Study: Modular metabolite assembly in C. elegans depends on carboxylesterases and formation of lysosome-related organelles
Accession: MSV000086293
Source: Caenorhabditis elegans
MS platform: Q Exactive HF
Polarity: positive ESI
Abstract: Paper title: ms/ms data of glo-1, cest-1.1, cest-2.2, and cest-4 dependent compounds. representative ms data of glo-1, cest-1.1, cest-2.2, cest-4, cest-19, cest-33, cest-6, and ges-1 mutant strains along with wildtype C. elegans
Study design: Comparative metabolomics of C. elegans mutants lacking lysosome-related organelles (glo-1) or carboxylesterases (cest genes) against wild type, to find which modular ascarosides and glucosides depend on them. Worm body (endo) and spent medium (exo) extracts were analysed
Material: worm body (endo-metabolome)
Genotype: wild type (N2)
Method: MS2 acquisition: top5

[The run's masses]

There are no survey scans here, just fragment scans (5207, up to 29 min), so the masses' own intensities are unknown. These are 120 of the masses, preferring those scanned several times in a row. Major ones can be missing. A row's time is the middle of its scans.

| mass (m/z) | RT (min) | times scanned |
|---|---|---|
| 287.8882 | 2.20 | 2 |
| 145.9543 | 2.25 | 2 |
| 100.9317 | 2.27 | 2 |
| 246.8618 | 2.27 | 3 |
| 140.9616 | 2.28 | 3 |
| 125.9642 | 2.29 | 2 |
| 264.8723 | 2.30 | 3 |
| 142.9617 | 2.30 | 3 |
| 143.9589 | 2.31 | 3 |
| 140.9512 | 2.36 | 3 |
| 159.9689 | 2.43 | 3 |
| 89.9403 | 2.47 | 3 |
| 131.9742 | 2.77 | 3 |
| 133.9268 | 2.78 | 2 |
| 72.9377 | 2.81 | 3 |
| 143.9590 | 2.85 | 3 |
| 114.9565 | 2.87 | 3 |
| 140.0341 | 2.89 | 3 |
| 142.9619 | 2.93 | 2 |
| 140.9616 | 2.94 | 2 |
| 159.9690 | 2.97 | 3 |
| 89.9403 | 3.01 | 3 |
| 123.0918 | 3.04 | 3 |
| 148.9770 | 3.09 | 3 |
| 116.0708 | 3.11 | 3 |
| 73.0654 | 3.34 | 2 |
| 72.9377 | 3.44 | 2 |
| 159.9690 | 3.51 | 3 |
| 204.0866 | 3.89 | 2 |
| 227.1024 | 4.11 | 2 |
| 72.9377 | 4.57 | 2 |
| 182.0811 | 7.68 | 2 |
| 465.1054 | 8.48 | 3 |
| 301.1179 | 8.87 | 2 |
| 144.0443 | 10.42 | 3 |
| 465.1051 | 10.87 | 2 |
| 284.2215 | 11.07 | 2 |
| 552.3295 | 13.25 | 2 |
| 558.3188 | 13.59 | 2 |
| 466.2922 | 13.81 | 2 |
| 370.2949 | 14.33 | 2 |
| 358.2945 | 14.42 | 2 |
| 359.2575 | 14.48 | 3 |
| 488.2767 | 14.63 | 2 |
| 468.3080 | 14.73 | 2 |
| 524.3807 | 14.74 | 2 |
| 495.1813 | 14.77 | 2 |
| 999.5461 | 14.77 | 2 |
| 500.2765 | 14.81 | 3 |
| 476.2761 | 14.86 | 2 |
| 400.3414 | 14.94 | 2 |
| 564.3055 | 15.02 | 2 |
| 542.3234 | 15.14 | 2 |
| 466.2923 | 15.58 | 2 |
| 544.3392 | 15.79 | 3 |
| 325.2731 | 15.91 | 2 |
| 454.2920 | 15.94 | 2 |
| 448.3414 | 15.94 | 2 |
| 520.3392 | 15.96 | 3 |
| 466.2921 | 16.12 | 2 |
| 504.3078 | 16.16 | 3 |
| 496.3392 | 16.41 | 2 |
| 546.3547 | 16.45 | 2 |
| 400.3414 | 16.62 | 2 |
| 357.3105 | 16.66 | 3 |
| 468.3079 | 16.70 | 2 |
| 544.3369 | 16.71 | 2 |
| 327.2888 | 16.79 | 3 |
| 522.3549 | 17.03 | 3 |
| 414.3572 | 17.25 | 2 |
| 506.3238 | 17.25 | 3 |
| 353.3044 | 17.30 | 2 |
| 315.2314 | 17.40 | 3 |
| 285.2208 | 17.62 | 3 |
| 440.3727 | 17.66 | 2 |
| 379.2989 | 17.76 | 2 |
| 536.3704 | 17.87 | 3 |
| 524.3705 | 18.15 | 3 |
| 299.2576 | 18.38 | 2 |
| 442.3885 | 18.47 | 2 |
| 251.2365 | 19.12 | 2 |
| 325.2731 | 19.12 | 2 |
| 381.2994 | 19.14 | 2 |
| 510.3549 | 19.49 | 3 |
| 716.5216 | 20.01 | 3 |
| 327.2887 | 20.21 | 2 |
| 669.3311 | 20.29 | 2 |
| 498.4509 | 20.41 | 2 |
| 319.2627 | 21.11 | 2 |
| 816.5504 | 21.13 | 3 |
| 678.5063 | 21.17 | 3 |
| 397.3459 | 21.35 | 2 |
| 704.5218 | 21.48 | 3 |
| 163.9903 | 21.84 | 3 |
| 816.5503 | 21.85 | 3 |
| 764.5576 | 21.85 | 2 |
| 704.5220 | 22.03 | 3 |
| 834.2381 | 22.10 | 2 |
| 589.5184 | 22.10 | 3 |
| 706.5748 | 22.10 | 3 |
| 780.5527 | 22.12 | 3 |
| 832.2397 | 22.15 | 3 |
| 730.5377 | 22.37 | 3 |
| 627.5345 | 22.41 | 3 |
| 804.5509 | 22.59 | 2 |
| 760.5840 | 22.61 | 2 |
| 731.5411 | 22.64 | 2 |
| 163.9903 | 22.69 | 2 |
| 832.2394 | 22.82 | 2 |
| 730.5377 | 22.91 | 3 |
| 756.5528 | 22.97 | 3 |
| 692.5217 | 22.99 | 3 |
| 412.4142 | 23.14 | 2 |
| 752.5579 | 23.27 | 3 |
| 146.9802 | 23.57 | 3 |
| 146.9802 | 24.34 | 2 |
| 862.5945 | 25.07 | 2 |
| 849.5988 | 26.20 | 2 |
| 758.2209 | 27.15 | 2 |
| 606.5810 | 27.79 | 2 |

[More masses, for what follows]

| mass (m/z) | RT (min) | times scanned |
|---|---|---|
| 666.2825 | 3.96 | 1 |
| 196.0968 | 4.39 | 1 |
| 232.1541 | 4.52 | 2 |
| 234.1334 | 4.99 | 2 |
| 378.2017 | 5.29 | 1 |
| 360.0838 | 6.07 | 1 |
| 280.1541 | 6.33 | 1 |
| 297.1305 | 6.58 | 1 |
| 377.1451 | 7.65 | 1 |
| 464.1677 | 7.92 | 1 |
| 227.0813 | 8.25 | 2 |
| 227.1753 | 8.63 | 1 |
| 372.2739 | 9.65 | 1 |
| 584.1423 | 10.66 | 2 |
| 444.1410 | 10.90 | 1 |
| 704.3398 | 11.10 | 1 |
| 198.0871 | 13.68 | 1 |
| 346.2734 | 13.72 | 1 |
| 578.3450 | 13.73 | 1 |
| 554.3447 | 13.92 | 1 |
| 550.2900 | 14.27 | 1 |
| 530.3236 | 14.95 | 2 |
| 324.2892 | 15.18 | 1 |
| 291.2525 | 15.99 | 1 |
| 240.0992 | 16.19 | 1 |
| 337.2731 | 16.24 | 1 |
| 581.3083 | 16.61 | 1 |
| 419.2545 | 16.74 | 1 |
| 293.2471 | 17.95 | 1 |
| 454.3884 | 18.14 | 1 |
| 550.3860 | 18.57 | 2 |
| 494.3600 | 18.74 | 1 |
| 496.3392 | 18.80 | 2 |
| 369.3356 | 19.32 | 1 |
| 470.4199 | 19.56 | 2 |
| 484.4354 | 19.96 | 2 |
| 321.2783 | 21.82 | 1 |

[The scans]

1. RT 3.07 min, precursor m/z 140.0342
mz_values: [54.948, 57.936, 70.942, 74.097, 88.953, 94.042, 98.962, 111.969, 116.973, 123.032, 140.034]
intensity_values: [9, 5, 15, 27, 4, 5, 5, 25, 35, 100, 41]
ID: [M+H]+ of C6H5NO3; best candidate, uncertain: 4-Nitrophenol, O=[N+]([O-])c1ccc(O)cc1.

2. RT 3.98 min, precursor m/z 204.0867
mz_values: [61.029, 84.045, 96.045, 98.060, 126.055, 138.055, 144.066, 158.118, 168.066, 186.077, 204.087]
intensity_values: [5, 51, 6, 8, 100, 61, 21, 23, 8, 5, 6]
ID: Neutral formula C8H15NO6 ([M+H-H2O]+); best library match N-acetylglucosamine, SMILES CC(=O)NC1C(O)OC(CO)C(O)C1O. Class: Organooxygen compounds.
Annotated peaks:
- 204.087 precursor
- 186.077 C8H12NO4+
- 168.066 C8H10NO3+
- 144.066 C6H10NO3+
- 138.055 C7H8NO2+
- 126.055 C6H8NO2+
- 98.060 C5H8NO+
- 96.045 C5H6NO+
- 84.045 C4H6NO+
- 61.029 C2H5O2+

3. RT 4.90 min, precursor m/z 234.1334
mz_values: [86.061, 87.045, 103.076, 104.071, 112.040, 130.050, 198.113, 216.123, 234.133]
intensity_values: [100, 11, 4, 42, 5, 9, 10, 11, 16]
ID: C10H19NO5, seen as [M+H]+. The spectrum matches Hopantenic acid, CC(C)(CO)C(O)C(=O)NCCCC(=O)O (MSI level 2). Compound class: Organic acids and derivatives > Carboxylic acids and derivatives.
Annotated peaks:
- 234.133 precursor
- 216.123 C10H18NO4+
- 198.113 C10H16NO3+
- 130.050 C5H8NO3+ (piece *C(=O)NCCCC(=O)O)
- 112.040 C5H6NO2+
- 104.071 C4H10NO2+ (piece *NCCCC(=O)O)
- 103.076 C5H11O2+ (piece *C(O)C(C)(C)CO)
- 87.045 C4H7O2+ (piece *CCCC(=O)O)
- 86.061 C4H8NO+

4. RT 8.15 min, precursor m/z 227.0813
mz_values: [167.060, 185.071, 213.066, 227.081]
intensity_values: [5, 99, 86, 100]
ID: [M+H]+ of C13H10N2O2; best candidate, uncertain: methyl 9H-pyrido[3,4-b]indole-3-carboxylate, COC(=O)c1cc2c(cn1)[nH]c1ccccc12.
Annotated peaks:
- 227.081 precursor
- 213.066 C12H9N2O2+
- 185.071 C11H9N2O+
Structure candidates for C13H10N2O2 [M+H]+, most likely first:
- methyl 9H-pyrido[3,4-b]indole-3-carboxylate, COC(=O)c1cc2c(cn1)[nH]c1ccccc12 0.63
- COC(=O)c1nccc2c1[nH]c1ccccc12 0.12
- other 0.25

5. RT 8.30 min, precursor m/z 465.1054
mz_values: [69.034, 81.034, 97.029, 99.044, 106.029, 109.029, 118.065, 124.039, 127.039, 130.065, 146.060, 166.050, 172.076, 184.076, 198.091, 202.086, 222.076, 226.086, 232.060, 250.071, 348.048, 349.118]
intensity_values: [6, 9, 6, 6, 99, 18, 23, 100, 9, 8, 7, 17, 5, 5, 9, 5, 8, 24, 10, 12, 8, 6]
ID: Tentatively O=C(OCC1OC(n2ccc3ccccc32)C(O)C(OP(=O)(O)O)C1O)c1cccnc1 or a related isomer (C20H21N2O9P, [M+H]+). Class: Indoles and derivatives.
Annotated peaks:
- 232.060 C12H10NO4+
- 226.086 C14H12NO2+
- 222.076 C11H12NO4+
- 202.086 C12H12NO2+
- 198.091 C13H12NO+
- 184.076 C12H10NO+
- 172.076 C11H10NO+
- 166.050 C8H8NO3+
- 146.060 C9H8NO+
- 130.065 C9H8N+
- 127.039 C6H7O3+
- 124.039 C6H6NO2+
- 118.065 C8H8N+
- 109.029 C6H5O2+
- 106.029 C6H4NO+
- 99.044 C5H7O2+
- 97.029 C5H5O2+
- 81.034 C5H5O+
- 69.034 C4H5O+
Structure candidates for C20H21N2O9P [M+H]+, most likely first:
- O=C(OCC1OC(n2ccc3ccccc32)C(O)C(OP(=O)(O)O)C1O)c1cccnc1 0.40
- other 0.60

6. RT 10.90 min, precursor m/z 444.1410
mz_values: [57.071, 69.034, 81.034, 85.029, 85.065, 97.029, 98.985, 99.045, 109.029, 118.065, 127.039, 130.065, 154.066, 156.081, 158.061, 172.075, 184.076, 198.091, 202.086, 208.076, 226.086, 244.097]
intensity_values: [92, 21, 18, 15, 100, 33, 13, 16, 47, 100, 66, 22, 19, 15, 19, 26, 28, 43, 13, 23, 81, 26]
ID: Tentatively CC(C)CC(=O)OCC1OC(n2ccc3ccccc32)C(O)C(OP(=O)(O)O)C1O or a related isomer (C19H26NO9P, [M+H]+).
Annotated peaks:
- 244.097 C14H14NO3+
- 208.076 C14H10NO+
- 202.086 C12H12NO2+
- 198.091 C13H12NO+
- 184.076 C12H10NO+
- 172.075 C11H10NO+
- 158.061 C10H8NO+
- 156.081 C11H10N+
- 154.066 C11H8N+
- 130.065 C9H8N+
- 127.039 C6H7O3+
- 118.065 C8H8N+
- 109.029 C6H5O2+
- 99.045 C5H7O2+
- 98.985 H4O4P+
- 97.029 C5H5O2+
- 85.065 C5H9O+
- 85.029 C4H5O2+
- 81.034 C5H5O+
- 69.034 C4H5O+
- 57.071 C4H9+
Structure candidates for C19H26NO9P [M+H]+, most likely first:
- CC(C)CC(=O)OCC1OC(n2ccc3ccccc32)C(O)C(OP(=O)(O)O)C1O 0.15
- CC(C)CC(=O)OC1C(OP(=O)(O)O)C(O)C(CO)OC1n1ccc2ccccc21 0.14
- other 0.71

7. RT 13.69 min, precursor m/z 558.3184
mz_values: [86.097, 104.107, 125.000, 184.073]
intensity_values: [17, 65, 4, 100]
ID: A weak lead: LPC 20:5;O, C28H48NO8P, [M+H]+.
Annotated peaks:
- 184.073 C5H15NO4P+
- 125.000 C2H6O4P+
- 104.107 C5H14NO+
- 86.097 C5H12N+

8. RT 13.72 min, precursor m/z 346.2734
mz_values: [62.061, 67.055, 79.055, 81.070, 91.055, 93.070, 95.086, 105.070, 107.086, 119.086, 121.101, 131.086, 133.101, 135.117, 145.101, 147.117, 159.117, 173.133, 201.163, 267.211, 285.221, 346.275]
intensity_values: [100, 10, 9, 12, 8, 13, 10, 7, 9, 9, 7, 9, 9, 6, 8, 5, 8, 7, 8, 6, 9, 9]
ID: [M+H]+ of NAE 20:5, C22H35NO2 (rule-based lipid annotation).
Annotated peaks:
- 346.275 precursor
- 285.221 C20H29O+
- 267.211 C20H27+
- 173.133 C13H17+
- 159.117 C12H15+
- 147.117 C11H15+
- 145.101 C11H13+
- 135.117 C10H15+
- 133.101 C10H13+
- 131.086 C10H11+
- 121.101 C9H13+
- 119.086 C9H11+
- 107.086 C8H11+
- 105.070 C8H9+
- 95.086 C7H11+
- 93.070 C7H9+
- 91.055 C7H7+
- 81.070 C6H9+
- 79.055 C6H7+
- 67.055 C5H7+
- 62.061 C2H8NO+

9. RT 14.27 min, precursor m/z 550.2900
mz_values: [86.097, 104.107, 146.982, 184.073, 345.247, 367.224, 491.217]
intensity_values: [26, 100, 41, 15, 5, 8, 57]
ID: A weak lead: LPC 19:5, C27H46NO7P, [M+Na]+. This ion alone may not settle the call.
Annotated peaks:
- 491.217 C24H37NaO7P+
- 367.224 C22H32NaO3+
- 146.982 C2H5NaO4P+
- 104.107 C5H14NO+
- 86.097 C5H12N+

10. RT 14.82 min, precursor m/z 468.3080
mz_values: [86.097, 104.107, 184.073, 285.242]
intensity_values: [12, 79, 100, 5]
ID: LPC 14:0, C22H46NO7P, [M+H]+; lysophosphatidylcholine by its class-specific fragments.
Annotated peaks:
- 184.073 C5H15NO4P+
- 104.107 C5H14NO+
- 86.097 C5H12N+

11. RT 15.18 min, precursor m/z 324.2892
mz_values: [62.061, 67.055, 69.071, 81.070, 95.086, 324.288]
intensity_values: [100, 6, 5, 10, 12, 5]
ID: [M+H]+ of NAE 18:2, C20H37NO2.
Annotated peaks:
- 324.288 precursor
- 95.086 C7H11+
- 81.070 C6H9+
- 69.071 C5H9+
- 67.055 C5H7+
- 62.061 C2H8NO+

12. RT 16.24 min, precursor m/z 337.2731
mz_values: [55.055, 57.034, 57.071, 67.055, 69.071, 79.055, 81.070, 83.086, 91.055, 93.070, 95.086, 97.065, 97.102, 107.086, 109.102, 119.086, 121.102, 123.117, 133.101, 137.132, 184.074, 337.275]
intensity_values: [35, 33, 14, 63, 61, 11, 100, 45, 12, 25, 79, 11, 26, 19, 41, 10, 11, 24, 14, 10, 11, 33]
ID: [M+H-H2O]+ of MG 18:2, C21H38O4.
Annotated peaks:
- 337.275 precursor
- 137.132 C10H17+
- 133.101 C10H13+
- 123.117 C9H15+
- 121.102 C9H13+
- 119.086 C9H11+
- 109.102 C8H13+
- 107.086 C8H11+
- 97.102 C7H13+
- 97.065 C6H9O+
- 95.086 C7H11+
- 93.070 C7H9+
- 91.055 C7H7+
- 83.086 C6H11+
- 81.070 C6H9+
- 79.055 C6H7+
- 69.071 C5H9+
- 67.055 C5H7+
- 57.071 C4H9+
- 57.034 C3H5O+
- 55.055 C4H7+

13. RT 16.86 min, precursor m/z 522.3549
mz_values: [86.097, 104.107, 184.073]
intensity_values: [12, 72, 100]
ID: lysophosphatidylcholine; LPC 18:1; C26H52NO7P; [M+H]+.
Annotated peaks:
- 184.073 C5H15NO4P+
- 104.107 C5H14NO+
- 86.097 C5H12N+

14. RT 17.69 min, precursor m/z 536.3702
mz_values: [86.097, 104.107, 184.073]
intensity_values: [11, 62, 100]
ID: Fragments are those of a lysophosphatidylcholine. Mass fits LPC 19:1, C27H54NO7P, as [M+H]+.
Annotated peaks:
- 184.073 C5H15NO4P+
- 104.107 C5H14NO+
- 86.097 C5H12N+

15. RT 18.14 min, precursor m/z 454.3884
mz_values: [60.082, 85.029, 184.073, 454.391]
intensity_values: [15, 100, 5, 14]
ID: Level 3: CAR 20:1 | C27H51NO4 | [M+H]+.
Annotated peaks:
- 454.391 precursor
- 85.029 C4H5O2+
- 60.082 C3H10N+

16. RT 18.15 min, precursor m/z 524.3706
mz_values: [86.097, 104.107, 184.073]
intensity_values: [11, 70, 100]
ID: Fragments are those of a lysophosphatidylcholine. Mass fits LPC 18:0, C26H54NO7P, as [M+H]+.
Annotated peaks:
- 184.073 C5H15NO4P+
- 104.107 C5H14NO+
- 86.097 C5H12N+

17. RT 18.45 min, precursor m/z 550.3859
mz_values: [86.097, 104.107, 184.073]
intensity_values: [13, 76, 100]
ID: [M+H]+ of LPC 20:1, C28H56NO7P (rule-based lipid annotation).
Annotated peaks:
- 184.073 C5H15NO4P+
- 104.107 C5H14NO+
- 86.097 C5H12N+

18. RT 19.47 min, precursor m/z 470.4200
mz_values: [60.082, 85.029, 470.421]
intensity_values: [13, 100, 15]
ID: Level 3: CAR 21:0 | C28H55NO4 | [M+H]+.
Annotated peaks:
- 470.421 precursor
- 85.029 C4H5O2+
- 60.082 C3H10N+

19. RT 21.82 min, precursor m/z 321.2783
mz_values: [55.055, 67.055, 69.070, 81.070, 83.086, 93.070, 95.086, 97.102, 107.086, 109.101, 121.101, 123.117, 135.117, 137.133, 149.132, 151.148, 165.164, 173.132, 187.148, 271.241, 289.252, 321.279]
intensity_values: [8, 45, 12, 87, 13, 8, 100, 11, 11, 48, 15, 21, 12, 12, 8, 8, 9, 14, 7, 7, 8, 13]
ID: A weak lead: FA 20:2;O methyl ester, C21H38O3, [M+H-H2O]+.
Annotated peaks:
- 321.279 precursor
- 173.132 C13H17+
- 165.164 C12H21+
- 151.148 C11H19+
- 149.132 C11H17+
- 137.133 C10H17+
- 135.117 C10H15+
- 123.117 C9H15+
- 121.101 C9H13+
- 109.101 C8H13+
- 107.086 C8H11+
- 97.102 C7H13+
- 95.086 C7H11+
- 93.070 C7H9+
- 83.086 C6H11+
- 81.070 C6H9+
- 69.070 C5H9+
- 67.055 C5H7+
- 55.055 C4H7+

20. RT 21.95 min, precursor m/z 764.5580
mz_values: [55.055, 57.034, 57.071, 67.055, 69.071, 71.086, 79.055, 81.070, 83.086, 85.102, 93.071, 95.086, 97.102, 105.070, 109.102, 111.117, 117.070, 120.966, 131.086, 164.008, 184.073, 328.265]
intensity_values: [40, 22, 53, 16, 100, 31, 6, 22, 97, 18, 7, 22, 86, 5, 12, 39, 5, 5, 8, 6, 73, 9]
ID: [M+H]+ of PC O-36:6, C44H78NO7P (rule-based lipid annotation).
Annotated peaks:
- 328.265 C22H34NO+
- 184.073 C5H15NO4P+
- 131.086 C10H11+
- 117.070 C9H9+
- 111.117 C8H15+
- 109.102 C8H13+
- 105.070 C8H9+
- 97.102 C7H13+
- 95.086 C7H11+
- 93.071 C7H9+
- 85.102 C6H13+
- 83.086 C6H11+
- 81.070 C6H9+
- 79.055 C6H7+
- 71.086 C5H11+
- 69.071 C5H9+
- 67.055 C5H7+
- 57.071 C4H9+
- 57.034 C3H5O+
- 55.055 C4H7+

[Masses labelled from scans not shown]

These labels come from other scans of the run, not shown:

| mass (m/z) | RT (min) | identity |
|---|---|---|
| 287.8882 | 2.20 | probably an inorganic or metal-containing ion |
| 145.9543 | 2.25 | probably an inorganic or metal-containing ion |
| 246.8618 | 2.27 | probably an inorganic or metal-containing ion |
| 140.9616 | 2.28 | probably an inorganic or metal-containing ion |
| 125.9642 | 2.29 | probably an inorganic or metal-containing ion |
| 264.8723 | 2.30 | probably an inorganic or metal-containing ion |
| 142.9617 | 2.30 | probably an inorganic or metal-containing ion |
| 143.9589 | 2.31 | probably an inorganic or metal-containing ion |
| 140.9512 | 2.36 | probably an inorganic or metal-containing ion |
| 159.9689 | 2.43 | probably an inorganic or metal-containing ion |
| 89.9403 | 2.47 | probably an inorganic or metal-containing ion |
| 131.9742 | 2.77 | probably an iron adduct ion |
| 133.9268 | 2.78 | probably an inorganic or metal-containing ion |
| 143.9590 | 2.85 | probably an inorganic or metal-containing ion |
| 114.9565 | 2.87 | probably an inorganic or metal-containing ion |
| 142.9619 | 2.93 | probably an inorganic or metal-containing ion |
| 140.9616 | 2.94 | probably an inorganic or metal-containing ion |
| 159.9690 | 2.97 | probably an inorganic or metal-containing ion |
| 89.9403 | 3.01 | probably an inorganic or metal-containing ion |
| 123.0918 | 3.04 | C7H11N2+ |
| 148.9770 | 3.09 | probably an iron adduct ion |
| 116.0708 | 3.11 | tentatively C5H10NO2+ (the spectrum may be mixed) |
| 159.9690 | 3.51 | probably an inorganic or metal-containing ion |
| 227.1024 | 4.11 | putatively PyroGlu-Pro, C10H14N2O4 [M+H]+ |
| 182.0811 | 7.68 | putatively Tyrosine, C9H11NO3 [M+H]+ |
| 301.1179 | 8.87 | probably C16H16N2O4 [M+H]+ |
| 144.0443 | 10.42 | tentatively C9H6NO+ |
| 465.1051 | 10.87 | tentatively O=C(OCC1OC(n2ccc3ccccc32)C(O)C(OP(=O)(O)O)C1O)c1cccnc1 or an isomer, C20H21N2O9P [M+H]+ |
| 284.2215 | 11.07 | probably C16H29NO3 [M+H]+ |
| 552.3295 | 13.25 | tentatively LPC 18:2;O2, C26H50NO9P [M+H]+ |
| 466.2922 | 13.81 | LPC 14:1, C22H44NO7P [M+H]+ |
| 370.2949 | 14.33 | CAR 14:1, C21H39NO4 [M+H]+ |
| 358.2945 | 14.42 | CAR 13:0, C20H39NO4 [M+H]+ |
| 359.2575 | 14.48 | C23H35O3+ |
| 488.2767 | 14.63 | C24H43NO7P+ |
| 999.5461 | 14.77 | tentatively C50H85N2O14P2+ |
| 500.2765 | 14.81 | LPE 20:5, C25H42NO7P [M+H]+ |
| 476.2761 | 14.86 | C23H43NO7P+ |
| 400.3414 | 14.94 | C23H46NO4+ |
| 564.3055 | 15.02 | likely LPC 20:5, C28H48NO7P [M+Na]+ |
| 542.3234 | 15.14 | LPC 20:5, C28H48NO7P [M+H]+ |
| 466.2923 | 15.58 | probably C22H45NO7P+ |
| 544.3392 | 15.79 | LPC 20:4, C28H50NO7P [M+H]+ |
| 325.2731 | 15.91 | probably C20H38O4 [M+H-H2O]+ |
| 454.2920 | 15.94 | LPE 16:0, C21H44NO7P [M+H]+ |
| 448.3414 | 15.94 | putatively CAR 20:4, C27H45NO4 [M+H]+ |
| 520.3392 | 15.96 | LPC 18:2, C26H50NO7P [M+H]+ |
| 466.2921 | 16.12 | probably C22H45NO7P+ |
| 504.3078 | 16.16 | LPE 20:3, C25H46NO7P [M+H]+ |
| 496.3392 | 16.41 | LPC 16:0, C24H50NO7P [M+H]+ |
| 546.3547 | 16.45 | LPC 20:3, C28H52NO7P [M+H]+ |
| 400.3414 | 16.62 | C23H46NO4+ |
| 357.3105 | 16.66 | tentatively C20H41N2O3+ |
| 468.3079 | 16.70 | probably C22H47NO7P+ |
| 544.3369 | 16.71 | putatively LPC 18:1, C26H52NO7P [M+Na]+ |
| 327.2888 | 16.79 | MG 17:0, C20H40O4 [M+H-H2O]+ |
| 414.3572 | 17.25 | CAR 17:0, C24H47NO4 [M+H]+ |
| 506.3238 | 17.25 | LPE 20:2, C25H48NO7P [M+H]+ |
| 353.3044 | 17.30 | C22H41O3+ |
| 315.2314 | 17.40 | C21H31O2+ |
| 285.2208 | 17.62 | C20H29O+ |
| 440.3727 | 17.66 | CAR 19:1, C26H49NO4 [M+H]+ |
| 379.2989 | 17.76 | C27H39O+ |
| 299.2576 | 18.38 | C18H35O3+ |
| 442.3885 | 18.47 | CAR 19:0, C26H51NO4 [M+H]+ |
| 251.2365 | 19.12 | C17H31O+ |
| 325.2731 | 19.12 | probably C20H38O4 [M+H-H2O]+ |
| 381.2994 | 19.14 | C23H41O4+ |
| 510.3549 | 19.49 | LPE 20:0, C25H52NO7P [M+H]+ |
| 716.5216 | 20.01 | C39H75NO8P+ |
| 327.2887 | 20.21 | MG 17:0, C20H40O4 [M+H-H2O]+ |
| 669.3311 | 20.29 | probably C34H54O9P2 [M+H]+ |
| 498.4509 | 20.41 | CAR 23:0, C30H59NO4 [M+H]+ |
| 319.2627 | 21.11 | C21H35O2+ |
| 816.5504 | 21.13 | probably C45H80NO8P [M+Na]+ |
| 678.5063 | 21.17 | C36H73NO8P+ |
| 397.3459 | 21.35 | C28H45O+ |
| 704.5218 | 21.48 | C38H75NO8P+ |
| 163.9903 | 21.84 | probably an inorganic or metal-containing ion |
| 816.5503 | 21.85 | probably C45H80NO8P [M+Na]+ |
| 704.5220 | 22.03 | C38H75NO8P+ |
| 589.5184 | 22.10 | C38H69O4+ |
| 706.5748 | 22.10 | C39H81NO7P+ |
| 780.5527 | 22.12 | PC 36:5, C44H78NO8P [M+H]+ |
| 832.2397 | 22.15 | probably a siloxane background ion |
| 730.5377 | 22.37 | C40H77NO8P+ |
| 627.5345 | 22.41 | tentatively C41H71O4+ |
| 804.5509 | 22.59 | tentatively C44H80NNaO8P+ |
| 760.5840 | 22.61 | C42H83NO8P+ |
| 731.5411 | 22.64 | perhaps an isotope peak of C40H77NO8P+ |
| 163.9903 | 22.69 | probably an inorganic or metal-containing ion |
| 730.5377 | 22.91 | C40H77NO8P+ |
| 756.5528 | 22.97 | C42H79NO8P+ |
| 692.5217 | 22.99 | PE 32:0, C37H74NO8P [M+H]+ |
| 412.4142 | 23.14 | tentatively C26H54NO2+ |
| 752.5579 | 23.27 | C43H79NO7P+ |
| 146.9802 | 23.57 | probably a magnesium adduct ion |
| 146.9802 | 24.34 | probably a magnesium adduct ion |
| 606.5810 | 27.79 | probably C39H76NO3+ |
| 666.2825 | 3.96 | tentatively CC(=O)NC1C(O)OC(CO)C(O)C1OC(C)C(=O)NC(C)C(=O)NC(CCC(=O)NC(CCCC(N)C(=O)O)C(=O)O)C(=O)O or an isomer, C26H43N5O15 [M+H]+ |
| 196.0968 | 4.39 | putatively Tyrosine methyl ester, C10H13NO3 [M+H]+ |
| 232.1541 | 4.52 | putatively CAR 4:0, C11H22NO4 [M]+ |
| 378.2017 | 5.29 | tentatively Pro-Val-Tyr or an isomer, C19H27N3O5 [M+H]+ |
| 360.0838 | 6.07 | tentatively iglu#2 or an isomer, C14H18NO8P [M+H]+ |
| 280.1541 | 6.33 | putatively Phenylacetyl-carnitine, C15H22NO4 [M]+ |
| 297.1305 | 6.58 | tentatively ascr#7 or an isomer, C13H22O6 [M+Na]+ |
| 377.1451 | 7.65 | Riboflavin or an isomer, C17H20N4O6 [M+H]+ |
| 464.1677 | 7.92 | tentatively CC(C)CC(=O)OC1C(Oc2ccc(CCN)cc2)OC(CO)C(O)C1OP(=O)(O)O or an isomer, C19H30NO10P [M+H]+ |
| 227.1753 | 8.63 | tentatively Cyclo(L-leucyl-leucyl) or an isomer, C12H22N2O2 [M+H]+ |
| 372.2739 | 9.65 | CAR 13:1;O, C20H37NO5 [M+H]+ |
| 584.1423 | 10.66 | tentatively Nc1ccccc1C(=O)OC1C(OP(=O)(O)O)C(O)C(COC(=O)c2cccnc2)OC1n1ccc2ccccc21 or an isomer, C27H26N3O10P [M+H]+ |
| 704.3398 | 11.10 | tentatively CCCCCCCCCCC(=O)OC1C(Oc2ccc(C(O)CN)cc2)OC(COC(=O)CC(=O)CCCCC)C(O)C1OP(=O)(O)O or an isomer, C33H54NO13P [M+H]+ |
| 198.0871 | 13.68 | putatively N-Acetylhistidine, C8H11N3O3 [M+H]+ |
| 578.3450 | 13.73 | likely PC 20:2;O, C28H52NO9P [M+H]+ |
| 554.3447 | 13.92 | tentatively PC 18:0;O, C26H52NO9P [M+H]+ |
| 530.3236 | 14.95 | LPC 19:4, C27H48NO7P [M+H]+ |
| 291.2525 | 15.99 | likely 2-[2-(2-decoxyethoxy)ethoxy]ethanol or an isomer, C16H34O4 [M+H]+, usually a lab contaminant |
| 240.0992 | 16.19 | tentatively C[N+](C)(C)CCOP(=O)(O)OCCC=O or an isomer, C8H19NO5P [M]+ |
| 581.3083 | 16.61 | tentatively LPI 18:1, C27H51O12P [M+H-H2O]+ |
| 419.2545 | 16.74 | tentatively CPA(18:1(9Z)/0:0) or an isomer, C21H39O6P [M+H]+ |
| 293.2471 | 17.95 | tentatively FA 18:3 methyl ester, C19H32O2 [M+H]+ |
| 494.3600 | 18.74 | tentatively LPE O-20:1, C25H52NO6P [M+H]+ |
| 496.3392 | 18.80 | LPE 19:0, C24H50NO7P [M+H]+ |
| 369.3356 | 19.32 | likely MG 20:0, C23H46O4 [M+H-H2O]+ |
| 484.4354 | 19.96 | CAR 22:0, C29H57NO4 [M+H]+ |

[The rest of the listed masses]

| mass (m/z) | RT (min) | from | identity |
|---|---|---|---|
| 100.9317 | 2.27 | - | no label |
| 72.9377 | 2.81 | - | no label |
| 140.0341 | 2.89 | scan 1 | tentatively 4-Nitrophenol, C6H5NO3 [M+H]+, usually a lab contaminant |
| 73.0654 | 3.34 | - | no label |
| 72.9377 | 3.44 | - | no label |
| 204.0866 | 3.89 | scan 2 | putatively N-acetylglucosamine, C8H15NO6 [M+H-H2O]+ |
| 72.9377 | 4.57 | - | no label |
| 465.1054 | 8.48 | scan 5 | tentatively O=C(OCC1OC(n2ccc3ccccc32)C(O)C(OP(=O)(O)O)C1O)c1cccnc1 or an isomer, C20H21N2O9P [M+H]+ |
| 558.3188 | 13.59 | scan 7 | tentatively LPC 20:5;O, C28H48NO8P [M+H]+ |
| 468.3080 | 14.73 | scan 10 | LPC 14:0, C22H46NO7P [M+H]+ |
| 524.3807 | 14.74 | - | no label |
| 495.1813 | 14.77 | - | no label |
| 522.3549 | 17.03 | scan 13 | LPC 18:1, C26H52NO7P [M+H]+ |
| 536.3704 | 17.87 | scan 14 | LPC 19:1, C27H54NO7P [M+H]+ |
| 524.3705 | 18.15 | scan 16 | LPC 18:0, C26H54NO7P [M+H]+ |
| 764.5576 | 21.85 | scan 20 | PC O-36:6, C44H78NO7P [M+H]+ |
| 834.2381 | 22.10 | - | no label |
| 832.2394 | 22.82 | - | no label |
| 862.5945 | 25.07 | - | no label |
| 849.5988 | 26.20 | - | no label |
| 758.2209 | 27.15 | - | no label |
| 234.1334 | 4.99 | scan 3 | putatively Hopantenic acid, C10H19NO5 [M+H]+ |
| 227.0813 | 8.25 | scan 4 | tentatively methyl 9H-pyrido[3,4-b]indole-3-carboxylate, C13H10N2O2 [M+H]+ |
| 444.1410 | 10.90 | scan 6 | tentatively CC(C)CC(=O)OCC1OC(n2ccc3ccccc32)C(O)C(OP(=O)(O)O)C1O or an isomer, C19H26NO9P [M+H]+ |
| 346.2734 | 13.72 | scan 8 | NAE 20:5, C22H35NO2 [M+H]+ |
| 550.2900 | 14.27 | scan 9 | tentatively LPC 19:5, C27H46NO7P [M+Na]+ |
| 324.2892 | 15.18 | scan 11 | NAE 18:2, C20H37NO2 [M+H]+ |
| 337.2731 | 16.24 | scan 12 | MG 18:2, C21H38O4 [M+H-H2O]+ |
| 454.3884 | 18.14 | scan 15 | CAR 20:1, C27H51NO4 [M+H]+ |
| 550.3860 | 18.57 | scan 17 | LPC 20:1, C28H56NO7P [M+H]+ |
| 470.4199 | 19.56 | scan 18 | CAR 21:0, C28H55NO4 [M+H]+ |
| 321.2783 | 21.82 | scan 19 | tentatively FA 20:2;O methyl ester, C21H38O3 [M+H-H2O]+ |

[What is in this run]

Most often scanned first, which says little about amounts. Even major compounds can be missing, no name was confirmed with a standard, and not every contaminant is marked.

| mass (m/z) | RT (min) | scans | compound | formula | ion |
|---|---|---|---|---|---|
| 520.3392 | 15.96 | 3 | LPC 18:2 | C26H50NO7P | [M+H]+ |
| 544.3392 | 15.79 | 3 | LPC 20:4 | C28H50NO7P | [M+H]+ |
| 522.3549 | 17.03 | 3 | LPC 18:1 | C26H52NO7P | [M+H]+ |
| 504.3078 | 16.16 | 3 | LPE 20:3 | C25H46NO7P | [M+H]+ |
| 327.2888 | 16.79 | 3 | MG 17:0 | C20H40O4 | [M+H-H2O]+ |
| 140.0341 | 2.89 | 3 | tentatively 4-Nitrophenol, usually a lab contaminant | C6H5NO3 | [M+H]+ |
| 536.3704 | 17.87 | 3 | LPC 19:1 | C27H54NO7P | [M+H]+ |
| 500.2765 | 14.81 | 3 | LPE 20:5 | C25H42NO7P | [M+H]+ |
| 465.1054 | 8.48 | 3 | tentatively O=C(OCC1OC(n2ccc3ccccc32)C(O)C(OP(=O)(O)O)C1O)c1cccnc1 or an isomer | C20H21N2O9P | [M+H]+ |
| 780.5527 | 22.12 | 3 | PC 36:5 | C44H78NO8P | [M+H]+ |
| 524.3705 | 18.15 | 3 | LPC 18:0 | C26H54NO7P | [M+H]+ |
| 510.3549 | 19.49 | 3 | LPE 20:0 | C25H52NO7P | [M+H]+ |
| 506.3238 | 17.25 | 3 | LPE 20:2 | C25H48NO7P | [M+H]+ |
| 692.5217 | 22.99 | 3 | PE 32:0 | C37H74NO8P | [M+H]+ |
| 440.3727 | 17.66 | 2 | CAR 19:1 | C26H49NO4 | [M+H]+ |
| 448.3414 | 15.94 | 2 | putatively CAR 20:4 | C27H45NO4 | [M+H]+ |
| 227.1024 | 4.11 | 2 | putatively PyroGlu-Pro | C10H14N2O4 | [M+H]+ |
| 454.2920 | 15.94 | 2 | LPE 16:0 | C21H44NO7P | [M+H]+ |
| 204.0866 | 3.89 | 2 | putatively N-acetylglucosamine | C8H15NO6 | [M+H-H2O]+ |
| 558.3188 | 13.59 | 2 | tentatively LPC 20:5;O | C28H48NO8P | [M+H]+ |
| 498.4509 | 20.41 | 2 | CAR 23:0 | C30H59NO4 | [M+H]+ |
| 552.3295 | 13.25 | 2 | tentatively LPC 18:2;O2 | C26H50NO9P | [M+H]+ |
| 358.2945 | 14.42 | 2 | CAR 13:0 | C20H39NO4 | [M+H]+ |
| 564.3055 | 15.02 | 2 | likely LPC 20:5 | C28H48NO7P | [M+Na]+ |
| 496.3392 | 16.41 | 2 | LPC 16:0 | C24H50NO7P | [M+H]+ |
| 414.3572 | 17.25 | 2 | CAR 17:0 | C24H47NO4 | [M+H]+ |
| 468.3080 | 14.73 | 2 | LPC 14:0 | C22H46NO7P | [M+H]+ |
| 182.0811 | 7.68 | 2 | putatively Tyrosine | C9H11NO3 | [M+H]+ |
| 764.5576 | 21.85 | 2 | PC O-36:6 | C44H78NO7P | [M+H]+ |
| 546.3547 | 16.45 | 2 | LPC 20:3 | C28H52NO7P | [M+H]+ |
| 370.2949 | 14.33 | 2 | CAR 14:1 | C21H39NO4 | [M+H]+ |
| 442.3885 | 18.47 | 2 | CAR 19:0 | C26H51NO4 | [M+H]+ |
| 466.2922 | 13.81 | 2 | LPC 14:1 | C22H44NO7P | [M+H]+ |
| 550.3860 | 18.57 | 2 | LPC 20:1 | C28H56NO7P | [M+H]+ |
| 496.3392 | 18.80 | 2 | LPE 19:0 | C24H50NO7P | [M+H]+ |
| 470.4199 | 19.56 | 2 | CAR 21:0 | C28H55NO4 | [M+H]+ |
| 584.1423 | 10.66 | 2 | tentatively Nc1ccccc1C(=O)OC1C(OP(=O)(O)O)C(O)C(COC(=O)c2cccnc2)OC1n1ccc2ccccc21 or an isomer | C27H26N3O10P | [M+H]+ |
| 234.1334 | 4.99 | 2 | putatively Hopantenic acid | C10H19NO5 | [M+H]+ |
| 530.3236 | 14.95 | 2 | LPC 19:4 | C27H48NO7P | [M+H]+ |
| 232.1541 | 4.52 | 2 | putatively CAR 4:0 | C11H22NO4 | [M]+ |
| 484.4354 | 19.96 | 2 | CAR 22:0 | C29H57NO4 | [M+H]+ |
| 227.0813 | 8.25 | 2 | tentatively methyl 9H-pyrido[3,4-b]indole-3-carboxylate | C13H10N2O2 | [M+H]+ |
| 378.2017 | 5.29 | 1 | tentatively Pro-Val-Tyr or an isomer | C19H27N3O5 | [M+H]+ |
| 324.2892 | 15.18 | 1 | NAE 18:2 | C20H37NO2 | [M+H]+ |
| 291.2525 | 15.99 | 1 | likely 2-[2-(2-decoxyethoxy)ethoxy]ethanol or an isomer, usually a lab contaminant | C16H34O4 | [M+H]+ |
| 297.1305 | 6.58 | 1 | tentatively ascr#7 or an isomer | C13H22O6 | [M+Na]+ |
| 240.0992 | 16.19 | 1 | tentatively C[N+](C)(C)CCOP(=O)(O)OCCC=O or an isomer | C8H19NO5P | [M]+ |
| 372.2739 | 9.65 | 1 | CAR 13:1;O | C20H37NO5 | [M+H]+ |
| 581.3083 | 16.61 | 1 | tentatively LPI 18:1 | C27H51O12P | [M+H-H2O]+ |
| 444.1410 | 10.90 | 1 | tentatively CC(C)CC(=O)OCC1OC(n2ccc3ccccc32)C(O)C(OP(=O)(O)O)C1O or an isomer | C19H26NO9P | [M+H]+ |
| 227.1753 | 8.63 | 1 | tentatively Cyclo(L-leucyl-leucyl) or an isomer | C12H22N2O2 | [M+H]+ |
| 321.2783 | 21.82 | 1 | tentatively FA 20:2;O methyl ester | C21H38O3 | [M+H-H2O]+ |
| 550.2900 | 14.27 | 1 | tentatively LPC 19:5 | C27H46NO7P | [M+Na]+ |
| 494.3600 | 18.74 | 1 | tentatively LPE O-20:1 | C25H52NO6P | [M+H]+ |
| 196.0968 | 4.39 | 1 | putatively Tyrosine methyl ester | C10H13NO3 | [M+H]+ |
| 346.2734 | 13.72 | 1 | NAE 20:5 | C22H35NO2 | [M+H]+ |
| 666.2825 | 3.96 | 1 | tentatively CC(=O)NC1C(O)OC(CO)C(O)C1OC(C)C(=O)NC(C)C(=O)NC(CCC(=O)NC(CCCC(N)C(=O)O)C(=O)O)C(=O)O or an isomer | C26H43N5O15 | [M+H]+ |
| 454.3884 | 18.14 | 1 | CAR 20:1 | C27H51NO4 | [M+H]+ |
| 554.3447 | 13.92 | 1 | tentatively PC 18:0;O | C26H52NO9P | [M+H]+ |
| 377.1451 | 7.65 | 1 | Riboflavin or an isomer | C17H20N4O6 | [M+H]+ |
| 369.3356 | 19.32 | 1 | likely MG 20:0 | C23H46O4 | [M+H-H2O]+ |
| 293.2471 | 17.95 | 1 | tentatively FA 18:3 methyl ester | C19H32O2 | [M+H]+ |
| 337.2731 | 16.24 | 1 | MG 18:2 | C21H38O4 | [M+H-H2O]+ |
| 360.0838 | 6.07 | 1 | tentatively iglu#2 or an isomer | C14H18NO8P | [M+H]+ |
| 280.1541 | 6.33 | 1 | putatively Phenylacetyl-carnitine | C15H22NO4 | [M]+ |
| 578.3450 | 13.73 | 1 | likely PC 20:2;O | C28H52NO9P | [M+H]+ |
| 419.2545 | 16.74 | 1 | tentatively CPA(18:1(9Z)/0:0) or an isomer | C21H39O6P | [M+H]+ |
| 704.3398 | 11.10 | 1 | tentatively CCCCCCCCCCC(=O)OC1C(Oc2ccc(C(O)CN)cc2)OC(COC(=O)CC(=O)CCCCC)C(O)C1OP(=O)(O)O or an isomer | C33H54NO13P | [M+H]+ |
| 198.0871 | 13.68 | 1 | putatively N-Acetylhistidine | C8H11N3O3 | [M+H]+ |
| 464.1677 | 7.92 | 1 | tentatively CC(C)CC(=O)OC1C(Oc2ccc(CCN)cc2)OC(CO)C(O)C1OP(=O)(O)O or an isomer | C19H30NO10P | [M+H]+ |